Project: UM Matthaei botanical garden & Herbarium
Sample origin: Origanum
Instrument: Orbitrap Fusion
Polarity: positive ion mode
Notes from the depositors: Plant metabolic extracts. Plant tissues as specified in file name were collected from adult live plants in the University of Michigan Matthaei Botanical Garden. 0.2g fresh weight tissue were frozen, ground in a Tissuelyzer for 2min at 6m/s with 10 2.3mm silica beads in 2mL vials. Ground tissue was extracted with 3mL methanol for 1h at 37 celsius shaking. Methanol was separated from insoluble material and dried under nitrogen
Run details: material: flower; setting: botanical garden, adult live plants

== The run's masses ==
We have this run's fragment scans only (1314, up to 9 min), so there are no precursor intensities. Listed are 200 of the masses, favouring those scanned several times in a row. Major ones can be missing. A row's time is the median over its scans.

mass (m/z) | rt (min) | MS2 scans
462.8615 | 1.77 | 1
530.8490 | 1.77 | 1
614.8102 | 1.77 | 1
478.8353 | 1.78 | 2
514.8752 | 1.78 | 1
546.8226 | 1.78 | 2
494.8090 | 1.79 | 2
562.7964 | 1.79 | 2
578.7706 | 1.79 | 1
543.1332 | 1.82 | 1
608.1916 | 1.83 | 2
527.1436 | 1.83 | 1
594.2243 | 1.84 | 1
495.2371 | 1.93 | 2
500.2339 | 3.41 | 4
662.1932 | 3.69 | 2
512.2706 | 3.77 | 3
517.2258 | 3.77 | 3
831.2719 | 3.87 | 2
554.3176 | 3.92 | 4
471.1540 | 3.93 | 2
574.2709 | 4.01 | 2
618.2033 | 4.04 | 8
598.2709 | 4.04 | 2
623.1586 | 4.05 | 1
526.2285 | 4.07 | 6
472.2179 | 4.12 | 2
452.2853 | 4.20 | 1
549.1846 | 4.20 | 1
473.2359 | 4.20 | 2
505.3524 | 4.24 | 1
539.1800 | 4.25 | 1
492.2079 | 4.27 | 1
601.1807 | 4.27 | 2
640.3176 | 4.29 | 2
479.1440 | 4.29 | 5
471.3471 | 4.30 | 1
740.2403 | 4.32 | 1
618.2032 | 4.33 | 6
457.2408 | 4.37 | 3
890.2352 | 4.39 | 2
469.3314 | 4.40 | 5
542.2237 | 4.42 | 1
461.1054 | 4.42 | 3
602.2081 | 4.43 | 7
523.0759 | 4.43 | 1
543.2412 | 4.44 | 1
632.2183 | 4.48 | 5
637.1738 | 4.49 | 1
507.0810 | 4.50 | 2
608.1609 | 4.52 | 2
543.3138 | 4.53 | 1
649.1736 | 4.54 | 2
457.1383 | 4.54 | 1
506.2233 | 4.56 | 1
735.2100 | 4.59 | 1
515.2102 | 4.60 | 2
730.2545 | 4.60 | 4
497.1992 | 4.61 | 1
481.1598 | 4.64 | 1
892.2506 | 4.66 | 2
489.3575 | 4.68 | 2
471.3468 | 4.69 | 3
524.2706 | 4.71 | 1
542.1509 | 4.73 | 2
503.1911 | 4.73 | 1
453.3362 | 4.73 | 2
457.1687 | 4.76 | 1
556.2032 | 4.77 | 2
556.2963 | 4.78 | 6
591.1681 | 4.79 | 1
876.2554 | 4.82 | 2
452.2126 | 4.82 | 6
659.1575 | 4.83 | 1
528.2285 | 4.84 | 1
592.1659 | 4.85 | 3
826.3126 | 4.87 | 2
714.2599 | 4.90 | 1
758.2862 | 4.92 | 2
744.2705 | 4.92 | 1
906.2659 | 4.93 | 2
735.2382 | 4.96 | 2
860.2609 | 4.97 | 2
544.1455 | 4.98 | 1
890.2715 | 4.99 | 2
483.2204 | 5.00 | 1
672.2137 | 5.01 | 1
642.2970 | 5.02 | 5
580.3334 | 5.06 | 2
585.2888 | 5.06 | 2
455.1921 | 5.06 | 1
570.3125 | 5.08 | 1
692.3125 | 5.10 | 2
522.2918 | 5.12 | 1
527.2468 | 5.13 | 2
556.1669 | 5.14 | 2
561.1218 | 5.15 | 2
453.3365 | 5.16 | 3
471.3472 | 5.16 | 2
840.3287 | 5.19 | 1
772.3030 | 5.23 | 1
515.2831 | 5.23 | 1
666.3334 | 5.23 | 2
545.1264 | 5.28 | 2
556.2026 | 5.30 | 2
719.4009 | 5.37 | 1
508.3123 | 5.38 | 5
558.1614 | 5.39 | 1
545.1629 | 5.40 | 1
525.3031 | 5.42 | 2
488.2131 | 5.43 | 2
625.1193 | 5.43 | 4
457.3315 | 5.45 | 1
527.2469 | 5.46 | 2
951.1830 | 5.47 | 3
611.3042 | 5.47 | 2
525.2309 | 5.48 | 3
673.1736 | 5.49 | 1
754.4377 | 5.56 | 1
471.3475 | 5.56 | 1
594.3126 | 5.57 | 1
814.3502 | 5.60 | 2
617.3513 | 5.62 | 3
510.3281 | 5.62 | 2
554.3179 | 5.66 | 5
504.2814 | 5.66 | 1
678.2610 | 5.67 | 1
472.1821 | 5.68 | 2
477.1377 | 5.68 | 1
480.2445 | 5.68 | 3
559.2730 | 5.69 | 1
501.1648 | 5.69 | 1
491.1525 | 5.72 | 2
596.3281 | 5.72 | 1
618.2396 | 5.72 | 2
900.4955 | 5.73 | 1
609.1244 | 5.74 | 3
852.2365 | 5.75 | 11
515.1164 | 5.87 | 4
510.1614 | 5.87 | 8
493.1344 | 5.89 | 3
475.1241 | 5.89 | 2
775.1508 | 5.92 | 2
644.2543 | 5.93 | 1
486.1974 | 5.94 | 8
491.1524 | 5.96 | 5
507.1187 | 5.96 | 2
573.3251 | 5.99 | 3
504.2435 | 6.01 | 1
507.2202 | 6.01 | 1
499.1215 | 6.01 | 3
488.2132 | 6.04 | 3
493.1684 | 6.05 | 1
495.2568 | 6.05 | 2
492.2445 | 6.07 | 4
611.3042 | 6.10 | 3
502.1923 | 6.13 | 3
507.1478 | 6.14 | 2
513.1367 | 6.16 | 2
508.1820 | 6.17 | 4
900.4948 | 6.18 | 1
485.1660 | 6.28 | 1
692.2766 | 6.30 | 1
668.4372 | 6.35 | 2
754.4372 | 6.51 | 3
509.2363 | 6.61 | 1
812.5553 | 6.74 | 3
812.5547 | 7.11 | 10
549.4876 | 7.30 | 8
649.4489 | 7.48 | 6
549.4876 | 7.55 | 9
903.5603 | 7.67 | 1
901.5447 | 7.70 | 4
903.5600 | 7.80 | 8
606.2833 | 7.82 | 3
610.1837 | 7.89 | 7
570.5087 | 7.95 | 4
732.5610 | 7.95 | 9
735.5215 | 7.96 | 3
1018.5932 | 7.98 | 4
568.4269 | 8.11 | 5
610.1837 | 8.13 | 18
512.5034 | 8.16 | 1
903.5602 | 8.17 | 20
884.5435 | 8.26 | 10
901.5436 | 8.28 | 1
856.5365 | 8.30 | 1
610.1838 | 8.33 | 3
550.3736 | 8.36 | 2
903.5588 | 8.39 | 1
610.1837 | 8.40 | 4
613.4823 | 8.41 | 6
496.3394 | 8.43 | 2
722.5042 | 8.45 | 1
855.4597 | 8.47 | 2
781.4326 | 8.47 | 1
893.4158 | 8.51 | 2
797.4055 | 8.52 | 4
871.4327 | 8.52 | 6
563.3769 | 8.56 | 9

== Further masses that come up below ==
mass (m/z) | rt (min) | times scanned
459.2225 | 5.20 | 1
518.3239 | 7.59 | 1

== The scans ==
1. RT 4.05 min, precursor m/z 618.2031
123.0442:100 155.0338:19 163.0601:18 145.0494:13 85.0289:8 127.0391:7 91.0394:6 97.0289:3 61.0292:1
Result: Tentatively O=C(OCc1ccc(OC2OC(CO)C(O)C(O)C2O)c(O)c1)c1ccc(O)c(OC2OC(CO)C(O)C(O)C2O)c1 or a related isomer (C26H32O16, [M+NH4]+).
Peaks:
- m/z 163.0601 C6H11O5+
- m/z 155.0338 C7H7O4+
- m/z 145.0494 C6H9O4+
- m/z 127.0391 C6H7O3+
- m/z 123.0442 C7H7O2+
- m/z 91.0394 C3H7O3+
- m/z 85.0289 C4H5O2+

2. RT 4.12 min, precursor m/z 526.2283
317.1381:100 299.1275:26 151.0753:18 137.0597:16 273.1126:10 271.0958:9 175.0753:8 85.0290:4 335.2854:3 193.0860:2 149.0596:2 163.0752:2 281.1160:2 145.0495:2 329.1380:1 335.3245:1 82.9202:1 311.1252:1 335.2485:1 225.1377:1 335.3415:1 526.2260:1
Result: Tentatively 4,7'-Epoxy-3'-methoxy-4',5,9,9'-lignanetetrol 9'-glucoside, COc1cc(C2Oc3c(O)cc(CCCO)cc3C2COC2OC(CO)C(O)C(O)C2O)ccc1O or a related isomer (C25H32O11, [M+NH4]+).
Structure candidates for C25H32O11 [M+NH4]+, most likely first:
- 4,7'-Epoxy-3'-methoxy-4',5,9,9'-lignanetetrol 9'-glucoside, COc1cc(C2Oc3c(O)cc(CCCO)cc3C2COC2OC(CO)C(O)C(O)C2O)ccc1O: 0.28
- Massonianoside D, COc1cc(C2Oc3c(O)cc(CCCO)cc3C2CO)ccc1OC1OC(CO)C(O)C(O)C1O: 0.04
- other: 0.68
Peaks:
- m/z 526.2260 C25H36NO11+ (precursor)
- m/z 317.1381 C18H21O5+
- m/z 299.1275 C18H19O4+
- m/z 273.1126 C16H17O4+
- m/z 271.0958 C16H15O4+
- m/z 175.0753 C11H11O2+
- m/z 151.0753 C9H11O2+
- m/z 137.0597 C8H9O2+

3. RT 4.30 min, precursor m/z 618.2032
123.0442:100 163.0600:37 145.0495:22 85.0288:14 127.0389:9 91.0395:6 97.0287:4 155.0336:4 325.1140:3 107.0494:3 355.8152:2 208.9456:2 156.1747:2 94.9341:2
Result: Tentatively O=C(OCc1ccc(OC2OC(CO)C(O)C(O)C2O)c(O)c1)c1ccc(O)c(OC2OC(CO)C(O)C(O)C2O)c1 or a related isomer (C26H32O16, [M+NH4]+).
Peaks:
- m/z 163.0600 C6H11O5+
- m/z 145.0495 C6H9O4+
- m/z 127.0389 C6H7O3+
- m/z 123.0442 C7H7O2+
- m/z 97.0287 C5H5O2+
- m/z 91.0395 C3H7O3+
- m/z 85.0288 C4H5O2+

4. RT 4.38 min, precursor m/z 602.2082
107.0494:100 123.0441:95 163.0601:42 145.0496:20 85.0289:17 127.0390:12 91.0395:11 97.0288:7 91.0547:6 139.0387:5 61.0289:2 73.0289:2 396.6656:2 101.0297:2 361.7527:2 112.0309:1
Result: Likely formula C26H32O15 ([M+NH4]+, ion C26H36NO15+).
Peaks:
- m/z 163.0601 C6H11O5+
- m/z 145.0496 C6H9O4+
- m/z 139.0387 C7H7O3+
- m/z 127.0390 C6H7O3+
- m/z 123.0441 C7H7O2+
- m/z 107.0494 C7H7O+
- m/z 97.0288 C5H5O2+
- m/z 91.0547 C7H7+
- m/z 91.0395 C3H7O3+
- m/z 85.0289 C4H5O2+

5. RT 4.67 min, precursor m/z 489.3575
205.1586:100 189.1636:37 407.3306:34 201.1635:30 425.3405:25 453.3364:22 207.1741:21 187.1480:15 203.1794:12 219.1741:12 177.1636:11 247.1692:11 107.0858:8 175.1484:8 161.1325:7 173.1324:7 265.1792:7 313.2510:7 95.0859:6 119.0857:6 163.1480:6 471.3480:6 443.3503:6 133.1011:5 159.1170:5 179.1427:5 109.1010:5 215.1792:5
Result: [M+H]+ of C30H48O5. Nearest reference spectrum euscaphic acid, CC1CCC2(C(=O)O)CCC3(C)C(=CCC4C5(C)CC(O)C(O)C(C)(C)C5CCC43C)C2C1(C)O; the fit is partial, so an isomer is as likely. Ambiguous: arjunic acid (CC1(C)CCC2(C(=O)O)CCC3(C)C(=CCC4C5(C)CC(O)C(O)C(C)(C)C5CCC43C)C2C1O) fits too.
Peaks:
- m/z 453.3364 C30H45O3+ loss of 2 H2O
- m/z 443.3503 C29H47O3+ loss of CH2O2
- m/z 425.3405 C29H45O2+ loss of CH2O2 + H2O
- m/z 407.3306 C29H43O+
- m/z 219.1741 C15H23O+
- m/z 207.1741 C14H23O+
- m/z 205.1586 C14H21O+
- m/z 201.1635 C15H21+
- m/z 189.1636 C14H21+
- m/z 187.1480 C14H19+
- m/z 177.1636 C13H21+
- m/z 175.1484 C13H19+
- m/z 173.1324 C13H17+
- m/z 161.1325 C12H17+
- m/z 159.1170 C12H15+
- m/z 133.1011 C10H13+
- m/z 119.0857 C9H11+
- m/z 109.1010 C8H13+
- m/z 107.0858 C8H11+

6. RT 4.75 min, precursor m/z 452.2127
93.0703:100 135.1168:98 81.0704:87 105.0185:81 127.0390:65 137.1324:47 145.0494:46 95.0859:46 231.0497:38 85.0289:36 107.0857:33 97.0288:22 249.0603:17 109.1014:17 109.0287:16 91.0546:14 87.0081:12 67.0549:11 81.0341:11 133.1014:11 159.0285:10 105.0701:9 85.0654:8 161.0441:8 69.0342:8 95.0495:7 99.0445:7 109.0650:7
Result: Likely formula C19H30O11 ([M+NH4]+, ion C19H34NO11+).
Peaks:
- m/z 249.0603 C9H13O8+
- m/z 231.0497 C9H11O7+
- m/z 161.0441 C6H9O5+
- m/z 159.0285 C6H7O5+
- m/z 145.0494 C6H9O4+
- m/z 137.1324 C10H17+
- m/z 135.1168 C10H15+
- m/z 133.1014 C10H13+
- m/z 127.0390 C6H7O3+
- m/z 109.1014 C8H13+
- m/z 109.0650 C7H9O+
- m/z 109.0287 C6H5O2+
- m/z 107.0857 C8H11+
- m/z 105.0701 C8H9+
- m/z 105.0185 C3H5O4+
- m/z 99.0445 C5H7O2+
- m/z 97.0288 C5H5O2+
- m/z 95.0859 C7H11+
- m/z 95.0495 C6H7O+
- m/z 93.0703 C7H9+
- m/z 91.0546 C7H7+
- m/z 87.0081 C3H3O3+
- m/z 85.0654 C5H9O+
- m/z 85.0289 C4H5O2+
- m/z 81.0704 C6H9+
- m/z 81.0341 C5H5O+
- m/z 69.0342 C4H5O+
- m/z 67.0549 C5H7+

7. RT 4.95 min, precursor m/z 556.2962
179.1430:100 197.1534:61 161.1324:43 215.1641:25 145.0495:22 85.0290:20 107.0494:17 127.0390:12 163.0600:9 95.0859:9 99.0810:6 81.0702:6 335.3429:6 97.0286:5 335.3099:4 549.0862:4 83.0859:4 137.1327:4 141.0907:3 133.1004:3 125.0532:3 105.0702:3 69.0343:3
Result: Likely formula C24H42O13 ([M+NH4]+, ion C24H46NO13+).
Peaks:
- m/z 215.1641 C12H23O3+
- m/z 197.1534 C12H21O2+
- m/z 179.1430 C12H19O+
- m/z 163.0600 C6H11O5+
- m/z 161.1324 C12H17+
- m/z 145.0495 C6H9O4+
- m/z 127.0390 C6H7O3+
- m/z 107.0494 C7H7O+
- m/z 99.0810 C6H11O+
- m/z 97.0286 C5H5O2+
- m/z 95.0859 C7H11+
- m/z 85.0290 C4H5O2+
- m/z 81.0702 C6H9+

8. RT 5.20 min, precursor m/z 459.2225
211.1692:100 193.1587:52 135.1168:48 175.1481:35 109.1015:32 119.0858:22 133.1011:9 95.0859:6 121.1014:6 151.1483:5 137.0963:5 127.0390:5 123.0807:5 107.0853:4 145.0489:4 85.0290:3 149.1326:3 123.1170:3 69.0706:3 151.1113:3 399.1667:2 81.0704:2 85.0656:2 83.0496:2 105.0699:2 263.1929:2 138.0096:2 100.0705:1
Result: Tentatively CC1=CC(=O)CC(C)(C)C1CCC(C)OC1OC(COC(=O)CC(=O)O)C(O)C(O)C1O or a related isomer (C22H34O10, [M+H]+).
Peaks:
- m/z 211.1692 C13H23O2+
- m/z 193.1587 C13H21O+
- m/z 175.1481 C13H19+
- m/z 151.1483 C11H19+
- m/z 137.0963 C9H13O+
- m/z 135.1168 C10H15+
- m/z 133.1011 C10H13+
- m/z 127.0390 C6H7O3+
- m/z 123.0807 C8H11O+
- m/z 121.1014 C9H13+
- m/z 119.0858 C9H11+
- m/z 109.1015 C8H13+
- m/z 95.0859 C7H11+

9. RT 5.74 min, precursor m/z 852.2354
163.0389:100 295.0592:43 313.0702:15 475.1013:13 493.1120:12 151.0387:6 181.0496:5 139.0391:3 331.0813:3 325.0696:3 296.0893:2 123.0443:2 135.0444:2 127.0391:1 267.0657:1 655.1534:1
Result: Likely formula C41H38O19 ([M+NH4]+, ion C41H42NO19+).
Peaks:
- m/z 493.1120 C26H21O10+
- m/z 475.1013 C26H19O9+
- m/z 313.0702 C17H13O6+
- m/z 295.0592 C17H11O5+
- m/z 181.0496 C9H9O4+
- m/z 163.0389 C9H7O3+
- m/z 151.0387 C8H7O3+

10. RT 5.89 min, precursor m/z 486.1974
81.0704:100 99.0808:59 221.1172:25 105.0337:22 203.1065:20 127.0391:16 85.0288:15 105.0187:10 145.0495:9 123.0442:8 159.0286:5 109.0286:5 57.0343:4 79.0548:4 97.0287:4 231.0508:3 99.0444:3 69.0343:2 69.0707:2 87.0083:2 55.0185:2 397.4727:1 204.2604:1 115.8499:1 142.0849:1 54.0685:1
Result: Likely formula C22H28O11 ([M+NH4]+, ion C22H32NO11+).
Peaks:
- m/z 221.1172 C13H17O3+
- m/z 203.1065 C13H15O2+
- m/z 159.0286 C6H7O5+
- m/z 145.0495 C6H9O4+
- m/z 127.0391 C6H7O3+
- m/z 123.0442 C7H7O2+
- m/z 109.0286 C6H5O2+
- m/z 105.0337 C7H5O+
- m/z 105.0187 C3H5O4+
- m/z 99.0808 C6H11O+
- m/z 85.0288 C4H5O2+
- m/z 81.0704 C6H9+
- m/z 79.0548 C6H7+
- m/z 57.0343 C3H5O+

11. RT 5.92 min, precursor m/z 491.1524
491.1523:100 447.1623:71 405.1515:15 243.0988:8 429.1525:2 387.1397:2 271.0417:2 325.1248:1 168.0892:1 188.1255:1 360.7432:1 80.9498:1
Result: Elutes with scan 10, and together they fit one molecule, C22H28O11, as [M+NH4]+ there and [M+Na]+ here. That would make the ion C22H28NaO11+.
Peaks:
- m/z 491.1523 C22H28NaO11+ (precursor)
- m/z 447.1623 C21H28NaO9+ loss of CO2
- m/z 405.1515 C19H26NaO8+ loss of C3H2O3
- m/z 243.0988 C13H16NaO3+

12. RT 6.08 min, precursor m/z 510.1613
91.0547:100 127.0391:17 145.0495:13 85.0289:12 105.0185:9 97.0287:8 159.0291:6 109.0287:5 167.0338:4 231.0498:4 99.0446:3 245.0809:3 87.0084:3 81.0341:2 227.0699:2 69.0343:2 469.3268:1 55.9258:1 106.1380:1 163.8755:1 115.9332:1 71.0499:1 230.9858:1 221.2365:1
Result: Likely formula C23H24O12 ([M+NH4]+, ion C23H28NO12+).
Peaks:
- m/z 159.0291 C6H7O5+
- m/z 145.0495 C6H9O4+
- m/z 127.0391 C6H7O3+
- m/z 109.0287 C6H5O2+
- m/z 105.0185 C3H5O4+
- m/z 97.0287 C5H5O2+
- m/z 91.0547 C7H7+
- m/z 85.0289 C4H5O2+

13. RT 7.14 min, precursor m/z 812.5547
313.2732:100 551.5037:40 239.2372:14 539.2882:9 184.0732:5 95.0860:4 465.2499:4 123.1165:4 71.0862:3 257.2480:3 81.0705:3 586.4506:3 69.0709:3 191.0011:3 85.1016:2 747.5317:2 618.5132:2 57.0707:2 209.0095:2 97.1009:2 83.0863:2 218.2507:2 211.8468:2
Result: Fragments are those of a sulfoquinovosyldiacylglycerol. Mass fits SQDG 16:0_16:0, C41H78O12S, as [M+NH4]+.
Peaks:
- m/z 551.5037 C35H67O4+
- m/z 539.2882 C25H47O10S+
- m/z 465.2499 C22H41O8S+
- m/z 313.2732 C19H37O3+
- m/z 239.2372 C16H31O+
- m/z 123.1165 C9H15+
- m/z 95.0860 C7H11+

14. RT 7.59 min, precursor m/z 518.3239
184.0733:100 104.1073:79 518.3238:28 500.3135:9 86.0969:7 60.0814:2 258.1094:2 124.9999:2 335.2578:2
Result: [M+H]+ of LPC 18:3, C26H48NO7P (rule-based lipid annotation).
Peaks:
- m/z 518.3238 C26H49NO7P+ (precursor)
- m/z 500.3135 C26H47NO6P+ loss of H2O
- m/z 184.0733 C5H15NO4P+
- m/z 104.1073 C5H14NO+
- m/z 86.0969 C5H12N+

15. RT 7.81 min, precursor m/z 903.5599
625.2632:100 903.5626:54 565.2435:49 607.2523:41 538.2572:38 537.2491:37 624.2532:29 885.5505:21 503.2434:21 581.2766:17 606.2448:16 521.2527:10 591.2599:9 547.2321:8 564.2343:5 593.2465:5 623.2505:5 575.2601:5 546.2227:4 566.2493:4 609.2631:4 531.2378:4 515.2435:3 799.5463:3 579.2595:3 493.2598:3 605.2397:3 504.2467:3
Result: Tentatively C=Cc1c(C)c2cc3nc(c4c5nc(cc6[nH]c(cc1[nH]2)c(C)c6CC)C(C)=C5C(=O)OC4(O)C(=O)OC)C(CCC(=O)OCC=C(C)CCCC(C)CCCC(C)CCCC(C)C)C3C or a related isomer (C55H74N4O7, [M+H]+).
Peaks:
- m/z 903.5626 C55H75N4O7+ (precursor)
- m/z 885.5505 C55H73N4O6+ loss of H2O
- m/z 625.2632 C35H37N4O7+
- m/z 623.2505 C35H35N4O7+
- m/z 606.2448 C35H34N4O6+•
- m/z 591.2599 C35H35N4O5+
- m/z 581.2766 C34H37N4O5+
- m/z 565.2435 C33H33N4O5+
- m/z 546.2227 C30H32N3O7+
- m/z 537.2491 C32H33N4O4+

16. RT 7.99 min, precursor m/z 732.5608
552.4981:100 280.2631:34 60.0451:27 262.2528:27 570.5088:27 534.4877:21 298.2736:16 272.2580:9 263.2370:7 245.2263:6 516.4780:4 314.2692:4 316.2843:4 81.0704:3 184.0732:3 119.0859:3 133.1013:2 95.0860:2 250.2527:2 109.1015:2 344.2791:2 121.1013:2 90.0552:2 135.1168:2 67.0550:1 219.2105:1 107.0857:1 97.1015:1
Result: Likely formula C40H77NO10 ([M+H]+, ion C40H78NO10+).
Peaks:
- m/z 570.5088 C34H68NO5+
- m/z 552.4981 C34H66NO4+
- m/z 534.4877 C34H64NO3+
- m/z 298.2736 C18H36NO2+
- m/z 280.2631 C18H34NO+
- m/z 272.2580 C16H34NO2+
- m/z 263.2370 C18H31O+
- m/z 262.2528 C18H32N+
- m/z 245.2263 C18H29+
- m/z 60.0451 C2H6NO+

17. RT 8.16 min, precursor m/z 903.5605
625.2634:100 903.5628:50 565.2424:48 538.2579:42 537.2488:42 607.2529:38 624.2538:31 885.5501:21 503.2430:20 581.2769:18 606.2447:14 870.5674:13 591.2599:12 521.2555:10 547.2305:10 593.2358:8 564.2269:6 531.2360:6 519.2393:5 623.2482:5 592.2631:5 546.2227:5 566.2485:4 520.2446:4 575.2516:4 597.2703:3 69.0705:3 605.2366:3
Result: Tentatively C=Cc1c(C)c2cc3nc(c4c5nc(cc6[nH]c(cc1[nH]2)c(C)c6CC)C(C)=C5C(=O)OC4(O)C(=O)OC)C(CCC(=O)OCC=C(C)CCCC(C)CCCC(C)CCCC(C)C)C3C or a related isomer (C55H74N4O7, [M+H]+).
Peaks:
- m/z 903.5628 C55H75N4O7+ (precursor)
- m/z 885.5501 C55H73N4O6+ loss of H2O
- m/z 625.2634 C35H37N4O7+
- m/z 623.2482 C35H35N4O7+
- m/z 607.2529 C35H35N4O6+
- m/z 606.2447 C35H34N4O6+•
- m/z 591.2599 C35H35N4O5+
- m/z 581.2769 C34H37N4O5+
- m/z 565.2424 C33H33N4O5+
- m/z 547.2305 C30H33N3O7+•
- m/z 546.2227 C30H32N3O7+
- m/z 537.2488 C32H33N4O4+
- m/z 531.2360 C32H35O7+

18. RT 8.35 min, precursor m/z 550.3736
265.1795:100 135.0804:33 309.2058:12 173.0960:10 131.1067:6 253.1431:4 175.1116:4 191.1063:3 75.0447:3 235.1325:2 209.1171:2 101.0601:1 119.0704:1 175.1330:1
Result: [M+NH4]+ of C31H48O7; best candidate, uncertain: CCCCOCCOCC(O)COc1ccc(C(C)(C)c2ccc(OCC(O)COCCCC)cc2)cc1.
Structure candidates for C31H48O7 [M+NH4]+, most likely first:
- CCCCOCCOCC(O)COc1ccc(C(C)(C)c2ccc(OCC(O)COCCCC)cc2)cc1: 0.65
- CC(C)COCCOCC(O)COc1ccc(C(C)(C)c2ccc(OCC(O)COCC(C)C)cc2)cc1 (in silico): 0.03
- other: 0.32
Peaks:
- m/z 309.2058 C18H29O4+
- m/z 265.1795 C16H25O3+
- m/z 253.1431 C14H21O4+
- m/z 173.0960 C12H13O+
- m/z 135.0804 C9H11O+
- m/z 131.1067 C7H15O2+

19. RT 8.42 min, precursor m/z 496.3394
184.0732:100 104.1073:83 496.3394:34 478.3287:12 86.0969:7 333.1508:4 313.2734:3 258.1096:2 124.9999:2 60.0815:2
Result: lysophosphatidylcholine; LPC 16:0; C24H50NO7P; [M+H]+. Branching and the place of the chain on the backbone are not determined.
Peaks:
- m/z 496.3394 C24H51NO7P+ (precursor)
- m/z 478.3287 C24H49NO6P+ loss of H2O
- m/z 184.0732 C5H15NO4P+
- m/z 104.1073 C5H14NO+
- m/z 86.0969 C5H12N+

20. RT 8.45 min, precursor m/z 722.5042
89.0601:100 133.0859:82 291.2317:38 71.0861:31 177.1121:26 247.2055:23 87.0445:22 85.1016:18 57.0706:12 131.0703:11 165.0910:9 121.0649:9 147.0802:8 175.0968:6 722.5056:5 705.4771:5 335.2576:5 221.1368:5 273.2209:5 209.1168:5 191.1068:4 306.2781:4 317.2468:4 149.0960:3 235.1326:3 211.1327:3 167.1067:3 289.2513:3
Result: Tentatively CCCCCCCCCc1ccc(OCCOCCOCCOCCOCCOCCOCCOCCOCCOCCOCCO)cc1 or a related isomer (C37H68O12, [M+NH4]+).
Structure candidates for C37H68O12 [M+NH4]+, most likely first:
- CCCCCCCCCc1ccc(OCCOCCOCCOCCOCCOCCOCCOCCOCCOCCOCCO)cc1: 0.37
- CCCCCCC(C)(C)c1ccc(OCCOCCOCCOCCOCCOCCOCCOCCOCCOCCOCCO)cc1: 0.11
- CCC(C)CCC(CC)c1ccc(OCCOCCOCCOCCOCCOCCOCCOCCOCCOCCOCCO)cc1: 0.06
- other: 0.46
Peaks:
- m/z 722.5056 C37H72NO12+ (precursor)
- m/z 705.4771 C37H69O12+ loss of NH3
- m/z 335.2576 C21H35O3+
- m/z 291.2317 C19H31O2+
- m/z 273.2209 C19H29O+
- m/z 247.2055 C17H27O+
- m/z 209.1168 C12H17O3+
- m/z 177.1121 C8H17O4+
- m/z 175.0968 C8H15O4+
- m/z 165.0910 C10H13O2+
- m/z 147.0802 C10H11O+
- m/z 133.0859 C6H13O3+
- m/z 131.0703 C6H11O3+
- m/z 121.0649 C8H9O+
- m/z 89.0601 C4H9O2+
- m/z 87.0445 C4H7O2+
- m/z 85.1016 C6H13+
- m/z 71.0861 C5H11+
- m/z 57.0706 C4H9+

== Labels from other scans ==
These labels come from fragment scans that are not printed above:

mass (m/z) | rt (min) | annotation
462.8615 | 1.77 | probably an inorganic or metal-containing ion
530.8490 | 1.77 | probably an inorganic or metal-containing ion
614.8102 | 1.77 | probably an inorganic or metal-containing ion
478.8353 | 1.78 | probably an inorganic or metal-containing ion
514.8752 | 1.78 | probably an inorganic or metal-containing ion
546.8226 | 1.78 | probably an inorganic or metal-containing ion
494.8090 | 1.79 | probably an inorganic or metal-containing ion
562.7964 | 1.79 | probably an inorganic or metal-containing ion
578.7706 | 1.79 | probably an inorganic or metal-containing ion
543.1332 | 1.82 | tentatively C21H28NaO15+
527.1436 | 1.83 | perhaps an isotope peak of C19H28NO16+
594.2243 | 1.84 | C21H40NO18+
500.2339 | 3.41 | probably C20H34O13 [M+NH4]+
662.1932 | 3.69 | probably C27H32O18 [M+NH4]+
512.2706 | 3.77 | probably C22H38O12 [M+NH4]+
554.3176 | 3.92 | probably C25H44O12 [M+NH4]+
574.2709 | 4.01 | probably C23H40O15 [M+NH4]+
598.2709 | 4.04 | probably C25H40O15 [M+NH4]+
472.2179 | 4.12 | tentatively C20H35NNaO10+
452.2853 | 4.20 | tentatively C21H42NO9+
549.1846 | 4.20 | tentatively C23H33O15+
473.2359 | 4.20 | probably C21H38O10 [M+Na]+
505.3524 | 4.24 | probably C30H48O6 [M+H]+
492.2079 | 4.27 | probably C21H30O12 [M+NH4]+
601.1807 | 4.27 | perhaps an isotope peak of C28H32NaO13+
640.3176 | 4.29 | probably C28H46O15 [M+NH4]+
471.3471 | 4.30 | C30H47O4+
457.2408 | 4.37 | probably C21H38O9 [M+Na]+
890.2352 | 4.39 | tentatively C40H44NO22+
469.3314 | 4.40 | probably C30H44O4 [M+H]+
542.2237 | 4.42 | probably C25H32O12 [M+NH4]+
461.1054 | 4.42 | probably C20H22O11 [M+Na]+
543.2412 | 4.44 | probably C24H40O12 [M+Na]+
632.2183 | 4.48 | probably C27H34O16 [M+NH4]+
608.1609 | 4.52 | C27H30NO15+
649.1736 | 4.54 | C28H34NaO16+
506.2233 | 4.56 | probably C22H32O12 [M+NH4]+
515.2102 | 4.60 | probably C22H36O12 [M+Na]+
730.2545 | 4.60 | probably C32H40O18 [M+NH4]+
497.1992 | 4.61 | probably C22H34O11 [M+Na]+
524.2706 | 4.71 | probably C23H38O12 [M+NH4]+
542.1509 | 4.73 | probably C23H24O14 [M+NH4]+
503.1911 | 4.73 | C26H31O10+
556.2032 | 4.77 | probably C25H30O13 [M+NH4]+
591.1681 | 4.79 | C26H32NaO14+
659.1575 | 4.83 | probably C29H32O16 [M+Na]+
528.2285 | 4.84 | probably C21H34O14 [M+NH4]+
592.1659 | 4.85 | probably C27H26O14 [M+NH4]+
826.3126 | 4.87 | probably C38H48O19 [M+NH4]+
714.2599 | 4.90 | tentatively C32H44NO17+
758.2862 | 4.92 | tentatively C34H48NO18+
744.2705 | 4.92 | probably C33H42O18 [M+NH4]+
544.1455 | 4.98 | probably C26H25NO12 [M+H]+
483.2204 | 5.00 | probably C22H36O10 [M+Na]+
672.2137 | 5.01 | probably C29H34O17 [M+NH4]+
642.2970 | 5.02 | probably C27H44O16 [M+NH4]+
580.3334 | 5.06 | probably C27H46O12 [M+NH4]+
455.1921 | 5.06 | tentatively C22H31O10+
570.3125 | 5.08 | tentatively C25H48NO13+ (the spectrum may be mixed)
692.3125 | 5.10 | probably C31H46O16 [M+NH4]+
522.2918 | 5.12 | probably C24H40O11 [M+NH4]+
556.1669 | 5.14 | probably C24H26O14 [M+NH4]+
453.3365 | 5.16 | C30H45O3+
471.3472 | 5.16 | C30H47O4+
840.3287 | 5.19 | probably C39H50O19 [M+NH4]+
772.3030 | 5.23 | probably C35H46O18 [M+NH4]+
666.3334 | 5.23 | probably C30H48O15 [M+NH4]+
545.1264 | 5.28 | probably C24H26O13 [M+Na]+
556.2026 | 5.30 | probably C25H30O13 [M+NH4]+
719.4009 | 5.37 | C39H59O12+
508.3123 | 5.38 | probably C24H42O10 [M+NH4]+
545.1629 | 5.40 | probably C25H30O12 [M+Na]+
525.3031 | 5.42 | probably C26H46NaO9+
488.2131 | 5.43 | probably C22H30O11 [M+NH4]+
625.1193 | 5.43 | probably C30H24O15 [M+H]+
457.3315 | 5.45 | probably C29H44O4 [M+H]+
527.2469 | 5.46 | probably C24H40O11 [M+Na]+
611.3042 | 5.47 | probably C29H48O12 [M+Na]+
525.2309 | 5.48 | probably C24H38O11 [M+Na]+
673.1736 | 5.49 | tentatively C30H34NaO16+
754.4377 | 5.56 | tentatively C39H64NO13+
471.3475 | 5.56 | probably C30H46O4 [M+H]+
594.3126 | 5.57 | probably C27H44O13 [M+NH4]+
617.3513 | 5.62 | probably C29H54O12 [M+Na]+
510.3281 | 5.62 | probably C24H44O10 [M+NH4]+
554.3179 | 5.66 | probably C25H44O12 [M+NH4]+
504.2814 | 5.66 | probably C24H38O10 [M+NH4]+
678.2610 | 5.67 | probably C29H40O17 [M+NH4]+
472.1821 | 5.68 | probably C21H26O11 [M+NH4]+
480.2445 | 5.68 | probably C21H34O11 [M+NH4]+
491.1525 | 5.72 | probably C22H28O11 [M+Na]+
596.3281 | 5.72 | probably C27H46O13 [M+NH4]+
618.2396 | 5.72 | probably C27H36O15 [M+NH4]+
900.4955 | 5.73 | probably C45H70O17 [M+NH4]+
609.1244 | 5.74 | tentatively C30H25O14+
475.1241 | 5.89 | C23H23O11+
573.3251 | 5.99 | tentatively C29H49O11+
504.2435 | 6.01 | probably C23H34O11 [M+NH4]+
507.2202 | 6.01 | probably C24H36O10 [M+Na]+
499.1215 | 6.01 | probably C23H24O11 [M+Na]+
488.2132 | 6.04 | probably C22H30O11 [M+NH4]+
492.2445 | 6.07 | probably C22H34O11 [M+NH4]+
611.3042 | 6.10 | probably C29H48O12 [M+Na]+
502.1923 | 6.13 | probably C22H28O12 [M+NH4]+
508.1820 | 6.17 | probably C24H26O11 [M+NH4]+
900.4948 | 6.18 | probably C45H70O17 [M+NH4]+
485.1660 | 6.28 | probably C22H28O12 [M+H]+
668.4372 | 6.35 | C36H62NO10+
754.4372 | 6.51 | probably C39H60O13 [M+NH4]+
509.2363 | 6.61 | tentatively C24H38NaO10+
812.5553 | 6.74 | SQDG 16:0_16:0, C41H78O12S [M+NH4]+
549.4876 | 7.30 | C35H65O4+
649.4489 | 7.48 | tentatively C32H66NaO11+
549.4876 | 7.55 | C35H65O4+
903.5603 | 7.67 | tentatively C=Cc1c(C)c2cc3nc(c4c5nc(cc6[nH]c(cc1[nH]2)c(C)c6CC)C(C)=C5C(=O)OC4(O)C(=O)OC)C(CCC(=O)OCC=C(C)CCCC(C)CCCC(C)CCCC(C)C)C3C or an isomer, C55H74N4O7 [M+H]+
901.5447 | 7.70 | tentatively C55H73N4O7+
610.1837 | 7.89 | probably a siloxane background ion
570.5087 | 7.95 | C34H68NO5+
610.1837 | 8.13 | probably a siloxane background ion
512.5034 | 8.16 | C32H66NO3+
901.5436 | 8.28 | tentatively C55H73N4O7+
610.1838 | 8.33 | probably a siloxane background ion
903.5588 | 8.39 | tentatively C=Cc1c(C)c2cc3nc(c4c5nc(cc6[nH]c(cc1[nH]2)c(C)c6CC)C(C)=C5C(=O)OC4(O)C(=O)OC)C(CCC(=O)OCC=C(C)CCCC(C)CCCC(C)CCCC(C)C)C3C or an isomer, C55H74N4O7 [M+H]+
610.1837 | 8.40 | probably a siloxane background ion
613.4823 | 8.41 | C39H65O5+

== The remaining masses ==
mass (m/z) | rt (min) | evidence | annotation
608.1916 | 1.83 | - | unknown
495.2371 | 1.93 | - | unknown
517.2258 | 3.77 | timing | probably [M+Na]+ of the molecule that gives 512.2706 (C22H38O12)
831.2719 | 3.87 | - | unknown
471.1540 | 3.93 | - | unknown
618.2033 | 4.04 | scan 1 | tentatively O=C(OCc1ccc(OC2OC(CO)C(O)C(O)C2O)c(O)c1)c1ccc(O)c(OC2OC(CO)C(O)C(O)C2O)c1 or an isomer, C26H32O16 [M+NH4]+
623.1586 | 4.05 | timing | probably [M+Na]+ of the molecule that gives 618.2033 (C26H32O16)
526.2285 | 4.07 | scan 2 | tentatively 4,7'-Epoxy-3'-methoxy-4',5,9,9'-lignanetetrol 9'-glucoside or an isomer, C25H32O11 [M+NH4]+
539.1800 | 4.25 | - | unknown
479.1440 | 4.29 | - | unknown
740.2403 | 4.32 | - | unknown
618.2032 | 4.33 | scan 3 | tentatively O=C(OCc1ccc(OC2OC(CO)C(O)C(O)C2O)c(O)c1)c1ccc(O)c(OC2OC(CO)C(O)C(O)C2O)c1 or an isomer, C26H32O16 [M+NH4]+
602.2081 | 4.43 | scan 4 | probably C26H32O15 [M+NH4]+
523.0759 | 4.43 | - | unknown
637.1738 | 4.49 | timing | probably [M+Na]+ of the molecule that gives 632.2183 (C27H34O16)
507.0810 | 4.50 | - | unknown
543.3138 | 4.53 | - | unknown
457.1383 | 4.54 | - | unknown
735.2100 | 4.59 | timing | probably [M+Na]+ of the molecule that gives 730.2545 (C32H40O18)
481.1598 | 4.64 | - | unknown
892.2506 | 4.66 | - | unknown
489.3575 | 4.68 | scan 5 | tentatively euscaphic acid or an isomer, C30H48O5 [M+H]+
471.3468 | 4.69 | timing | probably [M+H-H2O]+ of the molecule that gives 489.3575 (tentatively euscaphic acid or an isomer)
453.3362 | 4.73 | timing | probably [M+H-2H2O]+ of the molecule that gives 489.3575 (tentatively euscaphic acid or an isomer)
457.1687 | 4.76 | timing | probably [M+Na]+ of the molecule that gives 452.2126 (C19H30O11)
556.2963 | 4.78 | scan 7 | probably C24H42O13 [M+NH4]+
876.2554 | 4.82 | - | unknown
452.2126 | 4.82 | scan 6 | probably C19H30O11 [M+NH4]+
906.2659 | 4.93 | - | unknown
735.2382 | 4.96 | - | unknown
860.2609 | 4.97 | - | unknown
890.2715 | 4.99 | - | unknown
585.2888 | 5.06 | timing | probably [M+Na]+ of the molecule that gives 580.3334 (C27H46O12)
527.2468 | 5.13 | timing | probably [M+Na]+ of the molecule that gives 522.2918 (C24H40O11)
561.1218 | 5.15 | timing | probably [M+Na]+ of the molecule that gives 556.1669 (C24H26O14)
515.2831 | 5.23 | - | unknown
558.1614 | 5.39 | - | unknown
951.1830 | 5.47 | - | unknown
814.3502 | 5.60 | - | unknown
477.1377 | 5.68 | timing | probably [M+Na]+ of the molecule that gives 472.1821 (C21H26O11)
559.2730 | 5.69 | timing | probably [M+Na]+ of the molecule that gives 554.3179 (C25H44O12)
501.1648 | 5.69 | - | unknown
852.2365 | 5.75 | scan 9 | probably C41H38O19 [M+NH4]+
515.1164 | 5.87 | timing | probably [M+Na]+ of the molecule that gives 510.1614 (C23H24O12)
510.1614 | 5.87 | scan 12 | probably C23H24O12 [M+NH4]+
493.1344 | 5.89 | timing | probably [M+H]+ of the molecule that gives 510.1614 (C23H24O12)
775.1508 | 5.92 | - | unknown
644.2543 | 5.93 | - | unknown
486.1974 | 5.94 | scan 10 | probably C22H28O11 [M+NH4]+
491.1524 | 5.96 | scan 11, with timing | probably [M+Na]+ of the molecule that gives 486.1974 (C22H28O11)
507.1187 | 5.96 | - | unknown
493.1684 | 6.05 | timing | probably [M+Na]+ of the molecule that gives 488.2132 (C22H30O11)
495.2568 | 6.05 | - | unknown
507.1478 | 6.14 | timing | probably [M+Na]+ of the molecule that gives 502.1923 (C22H28O12)
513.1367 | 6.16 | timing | probably [M+Na]+ of the molecule that gives 508.1820 (C24H26O11)
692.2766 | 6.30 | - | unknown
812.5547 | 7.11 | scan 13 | SQDG 16:0_16:0, C41H78O12S [M+NH4]+
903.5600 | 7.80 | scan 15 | tentatively C=Cc1c(C)c2cc3nc(c4c5nc(cc6[nH]c(cc1[nH]2)c(C)c6CC)C(C)=C5C(=O)OC4(O)C(=O)OC)C(CCC(=O)OCC=C(C)CCCC(C)CCCC(C)CCCC(C)C)C3C or an isomer, C55H74N4O7 [M+H]+
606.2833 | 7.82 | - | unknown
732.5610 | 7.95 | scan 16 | probably C40H77NO10 [M+H]+
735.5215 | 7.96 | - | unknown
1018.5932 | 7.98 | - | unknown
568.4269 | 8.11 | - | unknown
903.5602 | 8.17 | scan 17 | tentatively C=Cc1c(C)c2cc3nc(c4c5nc(cc6[nH]c(cc1[nH]2)c(C)c6CC)C(C)=C5C(=O)OC4(O)C(=O)OC)C(CCC(=O)OCC=C(C)CCCC(C)CCCC(C)CCCC(C)C)C3C or an isomer, C55H74N4O7 [M+H]+
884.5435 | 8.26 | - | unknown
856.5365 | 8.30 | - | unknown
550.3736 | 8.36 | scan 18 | tentatively CCCCOCCOCC(O)COc1ccc(C(C)(C)c2ccc(OCC(O)COCCCC)cc2)cc1, C31H48O7 [M+NH4]+, usually a lab contaminant
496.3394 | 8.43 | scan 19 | LPC 16:0, C24H50NO7P [M+H]+
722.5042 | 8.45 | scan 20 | tentatively CCCCCCCCCc1ccc(OCCOCCOCCOCCOCCOCCOCCOCCOCCOCCOCCO)cc1 or an isomer, C37H68O12 [M+NH4]+, usually a lab contaminant
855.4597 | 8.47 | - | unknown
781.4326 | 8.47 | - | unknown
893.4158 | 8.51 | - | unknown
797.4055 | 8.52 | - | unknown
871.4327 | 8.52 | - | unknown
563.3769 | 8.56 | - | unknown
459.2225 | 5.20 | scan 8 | tentatively CC1=CC(=O)CC(C)(C)C1CCC(C)OC1OC(COC(=O)CC(=O)O)C(O)C(O)C1O or an isomer, C22H34O10 [M+H]+
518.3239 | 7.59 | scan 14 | LPC 18:3, C26H48NO7P [M+H]+

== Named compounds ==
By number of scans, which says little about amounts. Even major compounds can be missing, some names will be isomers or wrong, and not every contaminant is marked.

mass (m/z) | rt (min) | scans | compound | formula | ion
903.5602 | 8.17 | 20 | tentatively C=Cc1c(C)c2cc3nc(c4c5nc(cc6[nH]c(cc1[nH]2)c(C)c6CC)C(C)=C5C(=O)OC4(O)C(=O)OC)C(CCC(=O)OCC=C(C)CCCC(C)CCCC(C)CCCC(C)C)C3C or an isomer | C55H74N4O7 | [M+H]+
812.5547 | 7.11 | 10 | SQDG 16:0_16:0 | C41H78O12S | [M+NH4]+
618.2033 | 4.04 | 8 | tentatively O=C(OCc1ccc(OC2OC(CO)C(O)C(O)C2O)c(O)c1)c1ccc(O)c(OC2OC(CO)C(O)C(O)C2O)c1 or an isomer | C26H32O16 | [M+NH4]+
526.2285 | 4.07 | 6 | tentatively 4,7'-Epoxy-3'-methoxy-4',5,9,9'-lignanetetrol 9'-glucoside or an isomer | C25H32O11 | [M+NH4]+
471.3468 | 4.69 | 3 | tentatively euscaphic acid or an isomer | C30H48O5 | probably [M+H-H2O]+
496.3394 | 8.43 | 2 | LPC 16:0 | C24H50NO7P | [M+H]+
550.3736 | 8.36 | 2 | tentatively CCCCOCCOCC(O)COc1ccc(C(C)(C)c2ccc(OCC(O)COCCCC)cc2)cc1, usually a lab contaminant | C31H48O7 | [M+NH4]+
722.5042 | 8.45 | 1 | tentatively CCCCCCCCCc1ccc(OCCOCCOCCOCCOCCOCCOCCOCCOCCOCCOCCO)cc1 or an isomer, usually a lab contaminant | C37H68O12 | [M+NH4]+
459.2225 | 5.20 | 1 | tentatively CC1=CC(=O)CC(C)(C)C1CCC(C)OC1OC(COC(=O)CC(=O)O)C(O)C(O)C1O or an isomer | C22H34O10 | [M+H]+
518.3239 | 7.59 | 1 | LPC 18:3 | C26H48NO7P | [M+H]+